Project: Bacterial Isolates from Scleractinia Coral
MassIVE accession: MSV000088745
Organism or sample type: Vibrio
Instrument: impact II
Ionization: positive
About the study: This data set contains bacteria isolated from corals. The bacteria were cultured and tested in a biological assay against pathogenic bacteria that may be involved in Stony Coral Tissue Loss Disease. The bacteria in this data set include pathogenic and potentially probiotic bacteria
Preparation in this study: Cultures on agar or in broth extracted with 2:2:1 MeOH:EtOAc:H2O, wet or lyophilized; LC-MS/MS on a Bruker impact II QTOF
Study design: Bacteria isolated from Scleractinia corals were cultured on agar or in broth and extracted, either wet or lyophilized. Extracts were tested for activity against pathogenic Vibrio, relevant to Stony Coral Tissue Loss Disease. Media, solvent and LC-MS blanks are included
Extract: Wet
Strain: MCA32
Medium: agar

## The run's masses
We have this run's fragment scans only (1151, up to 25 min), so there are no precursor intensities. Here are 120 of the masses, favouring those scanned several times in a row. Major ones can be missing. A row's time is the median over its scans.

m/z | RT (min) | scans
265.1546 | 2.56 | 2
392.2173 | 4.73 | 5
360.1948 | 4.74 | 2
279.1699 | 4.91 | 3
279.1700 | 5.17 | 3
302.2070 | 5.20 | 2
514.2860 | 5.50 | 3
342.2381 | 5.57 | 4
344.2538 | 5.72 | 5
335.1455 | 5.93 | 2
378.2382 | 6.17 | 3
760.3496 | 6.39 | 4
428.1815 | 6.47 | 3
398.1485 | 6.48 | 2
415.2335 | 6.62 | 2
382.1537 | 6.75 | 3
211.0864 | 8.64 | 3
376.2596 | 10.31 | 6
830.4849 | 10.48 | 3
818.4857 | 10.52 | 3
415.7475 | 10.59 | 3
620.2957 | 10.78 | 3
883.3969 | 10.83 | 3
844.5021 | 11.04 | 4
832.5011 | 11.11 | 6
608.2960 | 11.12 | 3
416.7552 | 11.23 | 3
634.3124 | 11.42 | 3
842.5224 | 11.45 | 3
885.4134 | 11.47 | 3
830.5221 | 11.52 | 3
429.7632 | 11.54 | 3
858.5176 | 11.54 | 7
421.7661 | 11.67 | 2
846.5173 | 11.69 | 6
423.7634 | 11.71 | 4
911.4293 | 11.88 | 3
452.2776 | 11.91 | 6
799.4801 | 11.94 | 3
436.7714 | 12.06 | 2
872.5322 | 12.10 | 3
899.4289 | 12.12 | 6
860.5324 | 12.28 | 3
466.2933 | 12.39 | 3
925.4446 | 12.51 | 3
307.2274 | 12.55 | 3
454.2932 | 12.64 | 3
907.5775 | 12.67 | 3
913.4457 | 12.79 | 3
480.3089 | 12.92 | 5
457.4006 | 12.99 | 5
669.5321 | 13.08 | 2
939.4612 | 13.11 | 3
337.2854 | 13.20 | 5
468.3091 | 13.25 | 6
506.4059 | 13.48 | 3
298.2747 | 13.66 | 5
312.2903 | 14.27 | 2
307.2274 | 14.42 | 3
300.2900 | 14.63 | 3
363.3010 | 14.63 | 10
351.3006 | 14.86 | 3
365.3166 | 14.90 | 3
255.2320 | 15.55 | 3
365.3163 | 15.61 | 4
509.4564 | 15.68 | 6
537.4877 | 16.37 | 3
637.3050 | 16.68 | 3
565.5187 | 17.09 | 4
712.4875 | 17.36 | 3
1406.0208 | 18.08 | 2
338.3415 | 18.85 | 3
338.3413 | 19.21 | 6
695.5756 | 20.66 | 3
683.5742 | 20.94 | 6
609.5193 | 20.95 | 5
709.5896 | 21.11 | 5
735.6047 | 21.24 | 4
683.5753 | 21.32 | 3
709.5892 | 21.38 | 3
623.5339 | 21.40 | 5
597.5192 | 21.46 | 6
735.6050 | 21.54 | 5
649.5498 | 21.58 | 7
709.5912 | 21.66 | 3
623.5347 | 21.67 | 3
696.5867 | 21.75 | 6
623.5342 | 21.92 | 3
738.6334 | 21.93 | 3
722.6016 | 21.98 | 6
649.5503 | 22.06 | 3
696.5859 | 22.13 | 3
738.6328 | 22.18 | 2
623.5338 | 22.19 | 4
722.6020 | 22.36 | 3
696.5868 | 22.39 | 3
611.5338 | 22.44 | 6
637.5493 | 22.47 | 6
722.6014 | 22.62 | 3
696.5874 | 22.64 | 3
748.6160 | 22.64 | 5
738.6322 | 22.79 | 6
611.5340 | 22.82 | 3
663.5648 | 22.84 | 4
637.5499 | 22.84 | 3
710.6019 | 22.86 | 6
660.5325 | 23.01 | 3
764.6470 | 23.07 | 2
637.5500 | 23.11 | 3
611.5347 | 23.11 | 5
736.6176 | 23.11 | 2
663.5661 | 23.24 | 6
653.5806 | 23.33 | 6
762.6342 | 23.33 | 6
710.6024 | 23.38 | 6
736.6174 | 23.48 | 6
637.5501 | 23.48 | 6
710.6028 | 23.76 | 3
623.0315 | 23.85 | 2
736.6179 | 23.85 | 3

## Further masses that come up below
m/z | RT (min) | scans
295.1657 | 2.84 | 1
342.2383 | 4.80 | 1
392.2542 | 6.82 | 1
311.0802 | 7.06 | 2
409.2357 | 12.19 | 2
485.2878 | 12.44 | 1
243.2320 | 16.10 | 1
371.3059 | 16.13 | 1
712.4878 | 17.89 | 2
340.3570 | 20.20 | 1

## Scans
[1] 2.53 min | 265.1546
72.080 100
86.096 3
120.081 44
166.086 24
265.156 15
[M+H]+ of C14H20N2O3; a weak lead is Valylphenylalanine, CC(C)C(N)C(=O)NC(Cc1ccccc1)C(=O)O or something close to it. Estimated probability 0.51.
Assigned peaks: 72.080 C4H10N+; 120.081 C8H10N+; 166.086 C9H12NO2+ (C5H9NO lost); 265.156 precursor

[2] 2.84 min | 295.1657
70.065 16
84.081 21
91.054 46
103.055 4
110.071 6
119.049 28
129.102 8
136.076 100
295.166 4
H-Tyr-Leu-OH, CC(C)CC(NC(=O)C(N)Cc1ccc(O)cc1)C(=O)O or a close isomer (C15H22N2O4, [M+H]+). Estimated probability 0.91.
Ranked candidates for C15H22N2O4 [M+H]+: H-Tyr-Leu-OH, CC(C)CC(NC(=O)C(N)Cc1ccc(O)cc1)C(=O)O: 0.39; H-Tyr-Ile-OH, CCC(C)C(NC(=O)C(N)Cc1ccc(O)cc1)C(=O)O: 0.09; other: 0.52
Assigned peaks: 70.065 C4H8N+; 84.081 C5H10N+; 91.054 C7H7+; 119.049 C8H7O+; 129.102 C6H13N2O+; 136.076 C8H10NO+; 295.166 precursor

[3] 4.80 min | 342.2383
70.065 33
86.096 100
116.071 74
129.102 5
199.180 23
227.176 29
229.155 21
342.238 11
[M+H]+ of C17H31N3O4; a weak lead is Ile-Ile-Pro, CCC(C)C(N)C(=O)NC(C(=O)N1CCCC1C(=O)O)C(C)CC or something close to it. Estimated probability 0.53. Likely class: Carboxylic acids and derivatives.
Ranked candidates for C17H31N3O4 [M+H]+: Ile-Ile-Pro, CCC(C)C(N)C(=O)NC(C(=O)N1CCCC1C(=O)O)C(C)CC: 0.25; Ile-Leu-Pro, CCC(C)C(N)C(=O)NC(CC(C)C)C(=O)N1CCCC1C(=O)O: 0.08; Leu-Ile-Pro, CCC(C)C(NC(=O)C(N)CC(C)C)C(=O)N1CCCC1C(=O)O: 0.05; Leu-Leu-Pro, CC(C)CC(N)C(=O)NC(CC(C)C)C(=O)N1CCCC1C(=O)O: 0.05; other: 0.57
Assigned peaks: 70.065 C4H8N+; 86.096 C5H12N+; 116.071 C5H10NO2+; 129.102 C6H13N2O+; 199.180 C11H23N2O+; 227.176 C12H23N2O2+; 229.155 C11H21N2O3+; 342.238 precursor

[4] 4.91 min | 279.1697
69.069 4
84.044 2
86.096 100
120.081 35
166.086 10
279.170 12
[M+H]+ of C15H22N2O3; a weak lead is H-Leu-Phe-OH, CC(C)CC(N)C(=O)NC(Cc1ccccc1)C(=O)O or something close to it. Estimated probability 0.53.
Assigned peaks: 86.096 C5H12N+; 120.081 C8H10N+; 166.086 C9H12NO2+; 279.170 precursor

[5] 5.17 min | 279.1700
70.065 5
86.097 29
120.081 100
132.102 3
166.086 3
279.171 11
[M+H]+ of C15H22N2O3; a weak lead is H-Phe-Leu-OH, CC(C)CC(NC(=O)C(N)Cc1ccccc1)C(=O)O or something close to it. Estimated probability 0.55.
Assigned peaks: 70.065 C4H8N+; 86.097 C5H12N+; 120.081 C8H10N+; 279.171 precursor

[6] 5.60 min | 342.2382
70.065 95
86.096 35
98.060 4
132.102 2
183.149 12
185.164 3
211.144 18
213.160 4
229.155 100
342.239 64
C17H31N3O4, seen as [M+H]+. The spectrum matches diprotin A, C(=O)(NC(C(=O)O)C(C)CC)C1CCCN1C(=O)C(N)C(C)CC (MSI level 2). Regioisomers cannot be ruled out by MS2.
Assigned peaks: 70.065 C4H8N+; 86.096 C5H12N+; 98.060 C5H8NO+; 132.102 C6H14NO2+; 183.149 C10H19N2O+; 211.144 C11H19N2O2+; 229.155 C11H21N2O3+; 342.239 precursor

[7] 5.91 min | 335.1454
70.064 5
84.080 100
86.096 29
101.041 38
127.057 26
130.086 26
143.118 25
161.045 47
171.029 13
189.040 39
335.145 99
[M+H]+ of C14H26N2O3S2; best candidate, uncertain: Lipoyllysine, NC(CCCCNC(=O)CCCCC1CCSS1)C(=O)O. Estimated probability 0.64. Likely class: Dithiolanes.
Ranked candidates for C14H26N2O3S2 [M+H]+: Lipoyllysine, NC(CCCCNC(=O)CCCCC1CCSS1)C(=O)O: 0.64; 6-amino-2-[5-(dithiolan-3-yl)pentanoylamino]hexanoic acid, NCCCCC(NC(=O)CCCCC1CCSS1)C(=O)O: 0.05; other: 0.31
Assigned peaks: 70.064 C4H8N+; 84.080 C5H10N+; 86.096 C5H12N+; 101.041 C5H9S+; 127.057 C7H11S+; 130.086 C6H12NO2+; 143.118 C7H15N2O+; 161.045 C7H13S2+; 171.029 C8H11S2+; 189.040 C8H13OS2+; 335.145 precursor

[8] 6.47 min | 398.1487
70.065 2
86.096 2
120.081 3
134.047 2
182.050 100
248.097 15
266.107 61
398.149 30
[M+H]+ of C16H23N5O5S; best candidate, uncertain: 2-Methylthioribosyl-trans-zeatin, CSc1nc(NCC=C(C)CO)c2ncn(C3OC(CO)C(O)C3O)c2n1. Estimated probability 0.70.
Ranked candidates for C16H23N5O5S [M+H]+: 2-Methylthioribosyl-trans-zeatin, CSc1nc(NCC=C(C)CO)c2ncn(C3OC(CO)C(O)C3O)c2n1: 0.70; other: 0.30
Assigned peaks: 182.050 C6H8N5S+; 248.097 C11H14N5S+; 266.107 C11H16N5OS+; 398.149 precursor

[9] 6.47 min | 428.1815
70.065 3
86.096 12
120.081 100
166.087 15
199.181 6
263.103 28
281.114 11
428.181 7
[M+H]+ of C22H25N3O6; a weak lead is Phe-Asp-Phe, NC(Cc1ccccc1)C(=O)NC(CC(=O)O)C(=O)NC(Cc1ccccc1)C(=O)O or something close to it. Estimated probability 0.65.
Assigned peaks: 86.096 C5H12N+; 120.081 C8H10N+; 166.087 C9H12NO2+; 263.103 C13H15N2O4+; 281.114 C13H17N2O5+; 428.181 precursor

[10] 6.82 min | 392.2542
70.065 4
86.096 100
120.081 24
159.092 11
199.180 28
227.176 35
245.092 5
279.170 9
[M+H]+ of C21H33N3O4; a weak lead is Leu-Leu-Phe, CC(C)CC(N)C(=O)NC(CC(C)C)C(=O)NC(Cc1ccccc1)C(=O)O or something close to it. Estimated probability 0.52.
Ranked candidates for C21H33N3O4 [M+H]+: Leu-Leu-Phe, CC(C)CC(N)C(=O)NC(CC(C)C)C(=O)NC(Cc1ccccc1)C(=O)O: 0.21; Ile-Leu-Phe, CCC(C)C(N)C(=O)NC(CC(C)C)C(=O)NC(Cc1ccccc1)C(=O)O: 0.05; Leu-Ile-Phe, CCC(C)C(NC(=O)C(N)CC(C)C)C(=O)NC(Cc1ccccc1)C(=O)O: 0.05; Ile-Ile-Phe, CCC(C)C(N)C(=O)NC(C(=O)NC(Cc1ccccc1)C(=O)O)C(C)CC: 0.04; other: 0.65
Assigned peaks: 70.065 C4H8N+; 86.096 C5H12N+; 120.081 C8H10N+; 159.092 C10H11N2+; 199.180 C11H23N2O+; 227.176 C12H23N2O2+; 279.170 C15H23N2O3+

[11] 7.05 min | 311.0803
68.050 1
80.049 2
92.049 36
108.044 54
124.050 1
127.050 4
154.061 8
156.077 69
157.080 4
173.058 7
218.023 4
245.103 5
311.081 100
[M+H]+, C12H14N4O4S, S(=O)(=O)(Nc1cc(OC)nc(OC)n1)c1ccc(N)cc1, Sulfadimethoxine [level 2].
Assigned peaks: 80.049 C5H6N+; 92.049 C6H6N+ (piece *c1ccc(N)cc1); 108.044 C6H6NO+; 124.050 C5H6N3O+; 127.050 C5H7N2O2+; 154.061 C6H8N3O2+ (piece *Nc1cc(OC)nc(OC)n1); 156.077 C6H10N3O2+ (piece *Nc1cc(OC)nc(OC)n1); 173.058 C9H7N3O+•; 218.023 C6H8N3O4S+ (piece *S(=O)(=O)Nc1cc(OC)nc(OC)n1); 245.103 C12H13N4O2+ (H2O2S lost); 311.081 precursor

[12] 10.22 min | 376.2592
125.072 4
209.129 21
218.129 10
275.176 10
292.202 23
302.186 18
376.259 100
[M+H]+ of C21H33N3O3; best candidate, uncertain: CC(C)(C)C(=O)Nc1cc(NC(=O)C(C)(C)C)cc(NC(=O)C(C)(C)C)c1. Estimated probability 0.68.
Ranked candidates for C21H33N3O3 [M+H]+: CC(C)(C)C(=O)Nc1cc(NC(=O)C(C)(C)C)cc(NC(=O)C(C)(C)C)c1: 0.68; other: 0.32
Assigned peaks: 125.072 C6H9N2O+; 209.129 C11H17N2O2+; 218.129 C12H16N3O+; 275.176 C16H23N2O2+; 292.202 C16H26N3O2+ (C5H8O lost); 302.186 C17H24N3O2+ (C4H10O lost); 376.259 precursor

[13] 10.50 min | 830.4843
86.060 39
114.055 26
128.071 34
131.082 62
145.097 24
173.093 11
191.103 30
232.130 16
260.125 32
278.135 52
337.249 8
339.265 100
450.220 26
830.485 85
Likely Amphibactin S, CCCCCCC=CCCCCCC(=O)NC(CCCN(O)C(C)=O)C(=O)NC(CCCN(O)C(C)=O)C(=O)NC(CO)C(=O)NC(CCCN(O)C(C)=O)C(=O)O or a close isomer (C38H67N7O13, [M+H]+). Estimated probability 0.78.
Assigned peaks: 86.060 C4H8NO+; 114.055 C5H8NO2+; 128.071 C6H10NO2+; 131.082 C5H11N2O2+; 145.097 C6H13N2O2+; 173.093 C7H13N2O3+; 232.130 C10H14N7+; 337.249 C19H33N2O3+; 339.265 C19H35N2O3+; 830.485 precursor

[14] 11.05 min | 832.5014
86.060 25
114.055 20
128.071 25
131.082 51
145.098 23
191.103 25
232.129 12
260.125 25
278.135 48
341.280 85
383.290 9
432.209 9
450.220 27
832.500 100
Likely CCCCCCCCCCCCCC(=O)NC(CCCN(O)C(C)=O)C(=O)NC(CCCN(O)C(C)=O)C(=O)NC(CO)C(=O)NC(CCCN(O)C(C)=O)C(=O)O or a close isomer (C38H69N7O13, [M+H]+). Estimated probability 0.77.
Assigned peaks: 86.060 C4H8NO+; 114.055 C5H8NO2+; 128.071 C6H10NO2+; 131.082 C5H11N2O2+; 145.098 C6H13N2O2+; 232.129 C9H18N3O4+; 278.135 C10H20N3O6+; 341.280 C19H37N2O3+; 383.290 C21H39N2O4+; 832.500 precursor

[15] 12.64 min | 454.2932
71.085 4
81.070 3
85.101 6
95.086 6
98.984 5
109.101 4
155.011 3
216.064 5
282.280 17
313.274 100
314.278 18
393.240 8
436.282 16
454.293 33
Fragments are those of a lysophosphatidylethanolamine. Mass fits LPE 16:0, C21H44NO7P, as [M+H]+. The spectrum gives chain length, not branching or attachment site.
Assigned peaks: 85.101 C6H13+; 95.086 C7H11+; 98.984 H4O4P+; 216.064 C5H15NO6P+; 282.280 C18H36NO+; 313.274 C19H37O3+; 393.240 C19H38O6P+ (C2H7NO lost); 436.282 C21H43NO6P+ (H2O lost); 454.293 precursor

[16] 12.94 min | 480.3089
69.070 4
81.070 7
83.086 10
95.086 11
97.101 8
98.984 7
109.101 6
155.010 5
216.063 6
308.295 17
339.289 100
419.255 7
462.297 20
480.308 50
LPE 18:1, C23H46NO7P, [M+H]+; lysophosphatidylethanolamine by its class-specific fragments.
Assigned peaks: 69.070 C5H9+; 81.070 C6H9+; 83.086 C6H11+; 95.086 C7H11+; 97.101 C7H13+; 98.984 H4O4P+; 109.101 C8H13+; 155.010 C3H8O5P+; 216.063 C5H15NO6P+; 308.295 C20H38NO+; 339.289 C21H39O3+; 419.255 C21H40O6P+ (C2H7NO lost); 462.297 C23H45NO6P+ (H2O lost); 480.308 precursor

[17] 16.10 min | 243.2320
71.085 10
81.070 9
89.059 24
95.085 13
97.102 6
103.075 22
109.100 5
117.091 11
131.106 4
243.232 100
Likely Pentadecanoic acid, CCCCCCCCCCCCCCC(=O)O or a close isomer (C15H30O2, [M+H]+). Estimated probability 0.74. Likely class: Fatty Acyls.
Ranked candidates for C15H30O2 [M+H]+: Pentadecanoic acid, CCCCCCCCCCCCCCC(=O)O: 0.39; Methyl tetradecanoate, CCCCCCCCCCCCCC(=O)OC: 0.07; other: 0.54
Assigned peaks: 71.085 C5H11+; 81.070 C6H9+; 95.085 C7H11+; 97.102 C7H13+; 103.075 C5H11O2+; 109.100 C8H13+; 117.091 C6H13O2+; 131.106 C7H15O2+; 243.232 precursor

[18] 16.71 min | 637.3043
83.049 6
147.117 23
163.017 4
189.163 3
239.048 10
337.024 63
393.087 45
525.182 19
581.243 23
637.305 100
[M+H]+ of C33H50O8P2; best candidate, uncertain: CC(C)(C)c1ccc(OP2(=O)OCC3(CO2)COP(=O)(Oc2ccc(C(C)(C)C)cc2C(C)(C)C)OC3)c(C(C)(C)C)c1. Estimated probability 0.63.
Ranked candidates for C33H50O8P2 [M+H]+: CC(C)(C)c1ccc(OP2(=O)OCC3(CO2)COP(=O)(Oc2ccc(C(C)(C)C)cc2C(C)(C)C)OC3)c(C(C)(C)C)c1: 0.63; other: 0.37
Assigned peaks: 83.049 C5H7O+; 147.117 C11H15+; 189.163 C14H21+; 337.024 C11H15O8P2+; 393.087 C15H23O8P2+; 525.182 C25H35O8P2+; 581.243 C29H43O8P2+ (C4H8 lost); 637.305 precursor

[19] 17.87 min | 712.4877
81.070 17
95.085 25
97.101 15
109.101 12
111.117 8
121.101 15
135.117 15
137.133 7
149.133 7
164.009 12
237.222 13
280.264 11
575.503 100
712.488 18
Lipid PE 32:1 (C37H72NO8P, [M+Na]+); chains and positions are not fixed. Another ion of the same compound would help confirm this. Estimated probability 0.91.
Assigned peaks: 81.070 C6H9+; 95.085 C7H11+; 97.101 C7H13+; 109.101 C8H13+; 111.117 C8H15+; 121.101 C9H13+; 135.117 C10H15+; 137.133 C10H17+; 149.133 C11H17+; 164.009 C2H8NNaO4P+; 280.264 C18H34NO+; 712.488 precursor

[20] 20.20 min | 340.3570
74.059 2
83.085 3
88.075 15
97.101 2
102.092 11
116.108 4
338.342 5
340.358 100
[M+H]+ of C22H45NO; a weak lead is Docosanamide, CCCCCCCCCCCCCCCCCCCCCC(N)=O or something close to it. Estimated probability 0.67.
Assigned peaks: 74.059 C3H8NO+; 83.085 C6H11+; 88.075 C4H10NO+; 97.101 C7H13+; 102.092 C5H12NO+; 116.108 C6H14NO+; 340.358 precursor

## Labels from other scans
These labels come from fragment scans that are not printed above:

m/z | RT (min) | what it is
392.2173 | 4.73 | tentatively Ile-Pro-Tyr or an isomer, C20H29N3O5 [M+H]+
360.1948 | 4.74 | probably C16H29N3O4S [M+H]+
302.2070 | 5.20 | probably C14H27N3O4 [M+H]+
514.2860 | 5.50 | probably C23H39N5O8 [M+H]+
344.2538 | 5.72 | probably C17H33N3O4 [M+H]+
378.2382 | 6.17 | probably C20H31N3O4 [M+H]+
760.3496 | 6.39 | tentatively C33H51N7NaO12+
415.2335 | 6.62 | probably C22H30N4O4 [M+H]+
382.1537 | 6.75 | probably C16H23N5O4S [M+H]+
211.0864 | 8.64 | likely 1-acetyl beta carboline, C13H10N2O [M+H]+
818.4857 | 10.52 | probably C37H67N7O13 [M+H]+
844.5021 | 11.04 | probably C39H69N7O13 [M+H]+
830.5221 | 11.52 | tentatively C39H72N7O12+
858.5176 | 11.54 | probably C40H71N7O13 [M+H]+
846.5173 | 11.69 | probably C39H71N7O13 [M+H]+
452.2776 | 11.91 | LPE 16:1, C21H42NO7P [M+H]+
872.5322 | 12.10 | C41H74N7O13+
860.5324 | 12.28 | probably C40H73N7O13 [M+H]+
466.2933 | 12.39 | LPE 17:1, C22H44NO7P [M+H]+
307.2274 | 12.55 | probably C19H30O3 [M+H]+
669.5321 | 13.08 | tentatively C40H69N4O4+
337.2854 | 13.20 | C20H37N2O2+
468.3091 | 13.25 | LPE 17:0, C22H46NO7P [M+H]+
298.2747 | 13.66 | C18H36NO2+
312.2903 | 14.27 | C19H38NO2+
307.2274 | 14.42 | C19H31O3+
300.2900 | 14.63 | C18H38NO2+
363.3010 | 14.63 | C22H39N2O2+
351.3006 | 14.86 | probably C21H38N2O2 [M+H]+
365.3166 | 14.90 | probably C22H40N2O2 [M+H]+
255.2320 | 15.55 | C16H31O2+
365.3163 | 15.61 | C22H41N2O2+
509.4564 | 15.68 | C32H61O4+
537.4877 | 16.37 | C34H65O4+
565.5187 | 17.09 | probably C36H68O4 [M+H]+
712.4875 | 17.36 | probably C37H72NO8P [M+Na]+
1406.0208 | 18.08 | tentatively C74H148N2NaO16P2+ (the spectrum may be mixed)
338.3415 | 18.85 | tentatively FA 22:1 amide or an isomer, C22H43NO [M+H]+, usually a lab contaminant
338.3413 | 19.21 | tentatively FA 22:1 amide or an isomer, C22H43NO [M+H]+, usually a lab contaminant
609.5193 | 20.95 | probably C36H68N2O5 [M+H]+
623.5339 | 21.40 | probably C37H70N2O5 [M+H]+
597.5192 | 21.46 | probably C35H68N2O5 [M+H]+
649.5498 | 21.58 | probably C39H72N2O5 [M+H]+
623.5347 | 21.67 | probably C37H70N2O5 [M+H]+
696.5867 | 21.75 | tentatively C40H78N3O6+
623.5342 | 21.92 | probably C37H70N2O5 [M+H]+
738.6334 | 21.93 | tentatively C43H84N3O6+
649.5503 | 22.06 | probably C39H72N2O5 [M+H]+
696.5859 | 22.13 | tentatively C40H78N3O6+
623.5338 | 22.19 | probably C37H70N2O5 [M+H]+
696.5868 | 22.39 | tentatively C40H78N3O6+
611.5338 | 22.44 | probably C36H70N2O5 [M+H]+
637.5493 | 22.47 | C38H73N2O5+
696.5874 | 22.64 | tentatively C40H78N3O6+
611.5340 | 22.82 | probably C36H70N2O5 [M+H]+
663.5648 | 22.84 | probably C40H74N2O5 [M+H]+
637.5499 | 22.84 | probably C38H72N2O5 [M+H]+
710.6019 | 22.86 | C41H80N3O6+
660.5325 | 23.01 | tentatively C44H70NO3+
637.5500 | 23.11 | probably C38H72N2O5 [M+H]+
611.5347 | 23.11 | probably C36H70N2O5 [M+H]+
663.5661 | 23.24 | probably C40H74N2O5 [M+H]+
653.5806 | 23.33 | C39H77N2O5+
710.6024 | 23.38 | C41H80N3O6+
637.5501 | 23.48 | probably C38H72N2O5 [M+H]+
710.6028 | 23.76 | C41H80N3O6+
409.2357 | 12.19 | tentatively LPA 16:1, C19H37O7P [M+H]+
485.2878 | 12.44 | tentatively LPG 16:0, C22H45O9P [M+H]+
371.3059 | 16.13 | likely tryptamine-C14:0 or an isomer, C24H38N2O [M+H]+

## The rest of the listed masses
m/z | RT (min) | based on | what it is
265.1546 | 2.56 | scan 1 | tentatively Valylphenylalanine or an isomer, C14H20N2O3 [M+H]+
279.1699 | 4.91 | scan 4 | tentatively H-Leu-Phe-OH or an isomer, C15H22N2O3 [M+H]+
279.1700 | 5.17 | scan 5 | tentatively H-Phe-Leu-OH or an isomer, C15H22N2O3 [M+H]+
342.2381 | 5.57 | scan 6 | putatively diprotin A or an isomer, C17H31N3O4 [M+H]+
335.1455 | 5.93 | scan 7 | tentatively Lipoyllysine, C14H26N2O3S2 [M+H]+
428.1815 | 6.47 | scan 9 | tentatively Phe-Asp-Phe or an isomer, C22H25N3O6 [M+H]+
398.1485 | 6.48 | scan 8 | tentatively 2-Methylthioribosyl-trans-zeatin, C16H23N5O5S [M+H]+
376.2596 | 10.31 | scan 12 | tentatively CC(C)(C)C(=O)Nc1cc(NC(=O)C(C)(C)C)cc(NC(=O)C(C)(C)C)c1, C21H33N3O3 [M+H]+, usually a lab contaminant
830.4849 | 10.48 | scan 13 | likely Amphibactin S or an isomer, C38H67N7O13 [M+H]+
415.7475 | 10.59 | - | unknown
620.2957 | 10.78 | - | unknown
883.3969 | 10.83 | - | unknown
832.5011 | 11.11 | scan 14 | likely CCCCCCCCCCCCCC(=O)NC(CCCN(O)C(C)=O)C(=O)NC(CCCN(O)C(C)=O)C(=O)NC(CO)C(=O)NC(CCCN(O)C(C)=O)C(=O)O or an isomer, C38H69N7O13 [M+H]+
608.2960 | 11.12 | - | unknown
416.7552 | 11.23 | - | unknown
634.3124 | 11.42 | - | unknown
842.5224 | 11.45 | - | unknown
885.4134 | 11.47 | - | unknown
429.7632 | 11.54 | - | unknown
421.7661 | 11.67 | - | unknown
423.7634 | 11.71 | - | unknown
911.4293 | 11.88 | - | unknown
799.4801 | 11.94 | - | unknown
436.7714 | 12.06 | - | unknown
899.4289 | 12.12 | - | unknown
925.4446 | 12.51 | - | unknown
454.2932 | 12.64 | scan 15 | LPE 16:0, C21H44NO7P [M+H]+
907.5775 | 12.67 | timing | probably [2M+H]+ of the molecule that gives 454.2932 (LPE 16:0)
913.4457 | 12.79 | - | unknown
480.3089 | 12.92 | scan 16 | LPE 18:1, C23H46NO7P [M+H]+
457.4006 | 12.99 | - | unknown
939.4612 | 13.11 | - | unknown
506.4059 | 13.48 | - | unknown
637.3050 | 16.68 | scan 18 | tentatively CC(C)(C)c1ccc(OP2(=O)OCC3(CO2)COP(=O)(Oc2ccc(C(C)(C)C)cc2C(C)(C)C)OC3)c(C(C)(C)C)c1, C33H50O8P2 [M+H]+, usually a lab contaminant
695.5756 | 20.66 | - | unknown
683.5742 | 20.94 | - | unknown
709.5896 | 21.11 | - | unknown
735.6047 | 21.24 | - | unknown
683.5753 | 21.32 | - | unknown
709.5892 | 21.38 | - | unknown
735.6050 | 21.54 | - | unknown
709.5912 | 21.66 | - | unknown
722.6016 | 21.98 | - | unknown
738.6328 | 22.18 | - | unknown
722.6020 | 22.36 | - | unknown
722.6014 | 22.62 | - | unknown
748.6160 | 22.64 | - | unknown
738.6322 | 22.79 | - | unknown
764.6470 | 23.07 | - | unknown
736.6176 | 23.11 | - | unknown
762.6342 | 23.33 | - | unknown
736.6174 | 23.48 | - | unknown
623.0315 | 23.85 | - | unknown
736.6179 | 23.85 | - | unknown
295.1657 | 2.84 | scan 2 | H-Tyr-Leu-OH or an isomer, C15H22N2O4 [M+H]+
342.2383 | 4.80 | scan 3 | tentatively Ile-Ile-Pro or an isomer, C17H31N3O4 [M+H]+
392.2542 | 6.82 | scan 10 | tentatively Leu-Leu-Phe or an isomer, C21H33N3O4 [M+H]+
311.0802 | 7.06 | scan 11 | putatively Sulfadimethoxine, C12H14N4O4S [M+H]+, often an added standard
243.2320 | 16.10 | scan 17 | likely Pentadecanoic acid or an isomer, C15H30O2 [M+H]+
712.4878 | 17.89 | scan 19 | likely PE 32:1, C37H72NO8P [M+Na]+
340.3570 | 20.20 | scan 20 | tentatively Docosanamide or an isomer, C22H45NO [M+H]+, usually a lab contaminant

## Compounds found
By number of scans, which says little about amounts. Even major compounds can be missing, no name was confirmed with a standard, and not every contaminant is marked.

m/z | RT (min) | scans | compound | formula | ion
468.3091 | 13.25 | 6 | LPE 17:0 | C22H46NO7P | [M+H]+
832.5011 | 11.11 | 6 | likely CCCCCCCCCCCCCC(=O)NC(CCCN(O)C(C)=O)C(=O)NC(CCCN(O)C(C)=O)C(=O)NC(CO)C(=O)NC(CCCN(O)C(C)=O)C(=O)O or an isomer | C38H69N7O13 | [M+H]+
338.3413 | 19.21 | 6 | tentatively FA 22:1 amide or an isomer, usually a lab contaminant | C22H43NO | [M+H]+
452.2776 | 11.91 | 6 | LPE 16:1 | C21H42NO7P | [M+H]+
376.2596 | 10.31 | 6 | tentatively CC(C)(C)C(=O)Nc1cc(NC(=O)C(C)(C)C)cc(NC(=O)C(C)(C)C)c1, usually a lab contaminant | C21H33N3O3 | [M+H]+
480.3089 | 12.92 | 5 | LPE 18:1 | C23H46NO7P | [M+H]+
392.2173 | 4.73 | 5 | tentatively Ile-Pro-Tyr or an isomer | C20H29N3O5 | [M+H]+
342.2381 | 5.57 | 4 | putatively diprotin A or an isomer | C17H31N3O4 | [M+H]+
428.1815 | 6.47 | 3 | tentatively Phe-Asp-Phe or an isomer | C22H25N3O6 | [M+H]+
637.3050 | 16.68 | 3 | tentatively CC(C)(C)c1ccc(OP2(=O)OCC3(CO2)COP(=O)(Oc2ccc(C(C)(C)C)cc2C(C)(C)C)OC3)c(C(C)(C)C)c1, usually a lab contaminant | C33H50O8P2 | [M+H]+
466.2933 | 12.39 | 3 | LPE 17:1 | C22H44NO7P | [M+H]+
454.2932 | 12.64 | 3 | LPE 16:0 | C21H44NO7P | [M+H]+
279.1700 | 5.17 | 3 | tentatively H-Phe-Leu-OH or an isomer | C15H22N2O3 | [M+H]+
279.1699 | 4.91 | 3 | tentatively H-Leu-Phe-OH or an isomer | C15H22N2O3 | [M+H]+
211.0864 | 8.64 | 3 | likely 1-acetyl beta carboline | C13H10N2O | [M+H]+
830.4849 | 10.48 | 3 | likely Amphibactin S or an isomer | C38H67N7O13 | [M+H]+
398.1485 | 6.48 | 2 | tentatively 2-Methylthioribosyl-trans-zeatin | C16H23N5O5S | [M+H]+
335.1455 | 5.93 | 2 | tentatively Lipoyllysine | C14H26N2O3S2 | [M+H]+
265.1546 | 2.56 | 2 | tentatively Valylphenylalanine or an isomer | C14H20N2O3 | [M+H]+
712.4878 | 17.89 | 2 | likely PE 32:1 | C37H72NO8P | [M+Na]+
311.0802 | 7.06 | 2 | putatively Sulfadimethoxine, often an added standard | C12H14N4O4S | [M+H]+
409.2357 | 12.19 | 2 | tentatively LPA 16:1 | C19H37O7P | [M+H]+
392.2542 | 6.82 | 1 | tentatively Leu-Leu-Phe or an isomer | C21H33N3O4 | [M+H]+
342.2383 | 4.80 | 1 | tentatively Ile-Ile-Pro or an isomer | C17H31N3O4 | [M+H]+
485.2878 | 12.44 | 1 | tentatively LPG 16:0 | C22H45O9P | [M+H]+
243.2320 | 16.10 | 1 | likely Pentadecanoic acid or an isomer | C15H30O2 | [M+H]+
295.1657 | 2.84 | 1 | H-Tyr-Leu-OH or an isomer | C15H22N2O4 | [M+H]+
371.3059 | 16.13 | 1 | likely tryptamine-C14:0 or an isomer | C24H38N2O | [M+H]+
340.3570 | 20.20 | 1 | tentatively Docosanamide or an isomer, usually a lab contaminant | C22H45NO | [M+H]+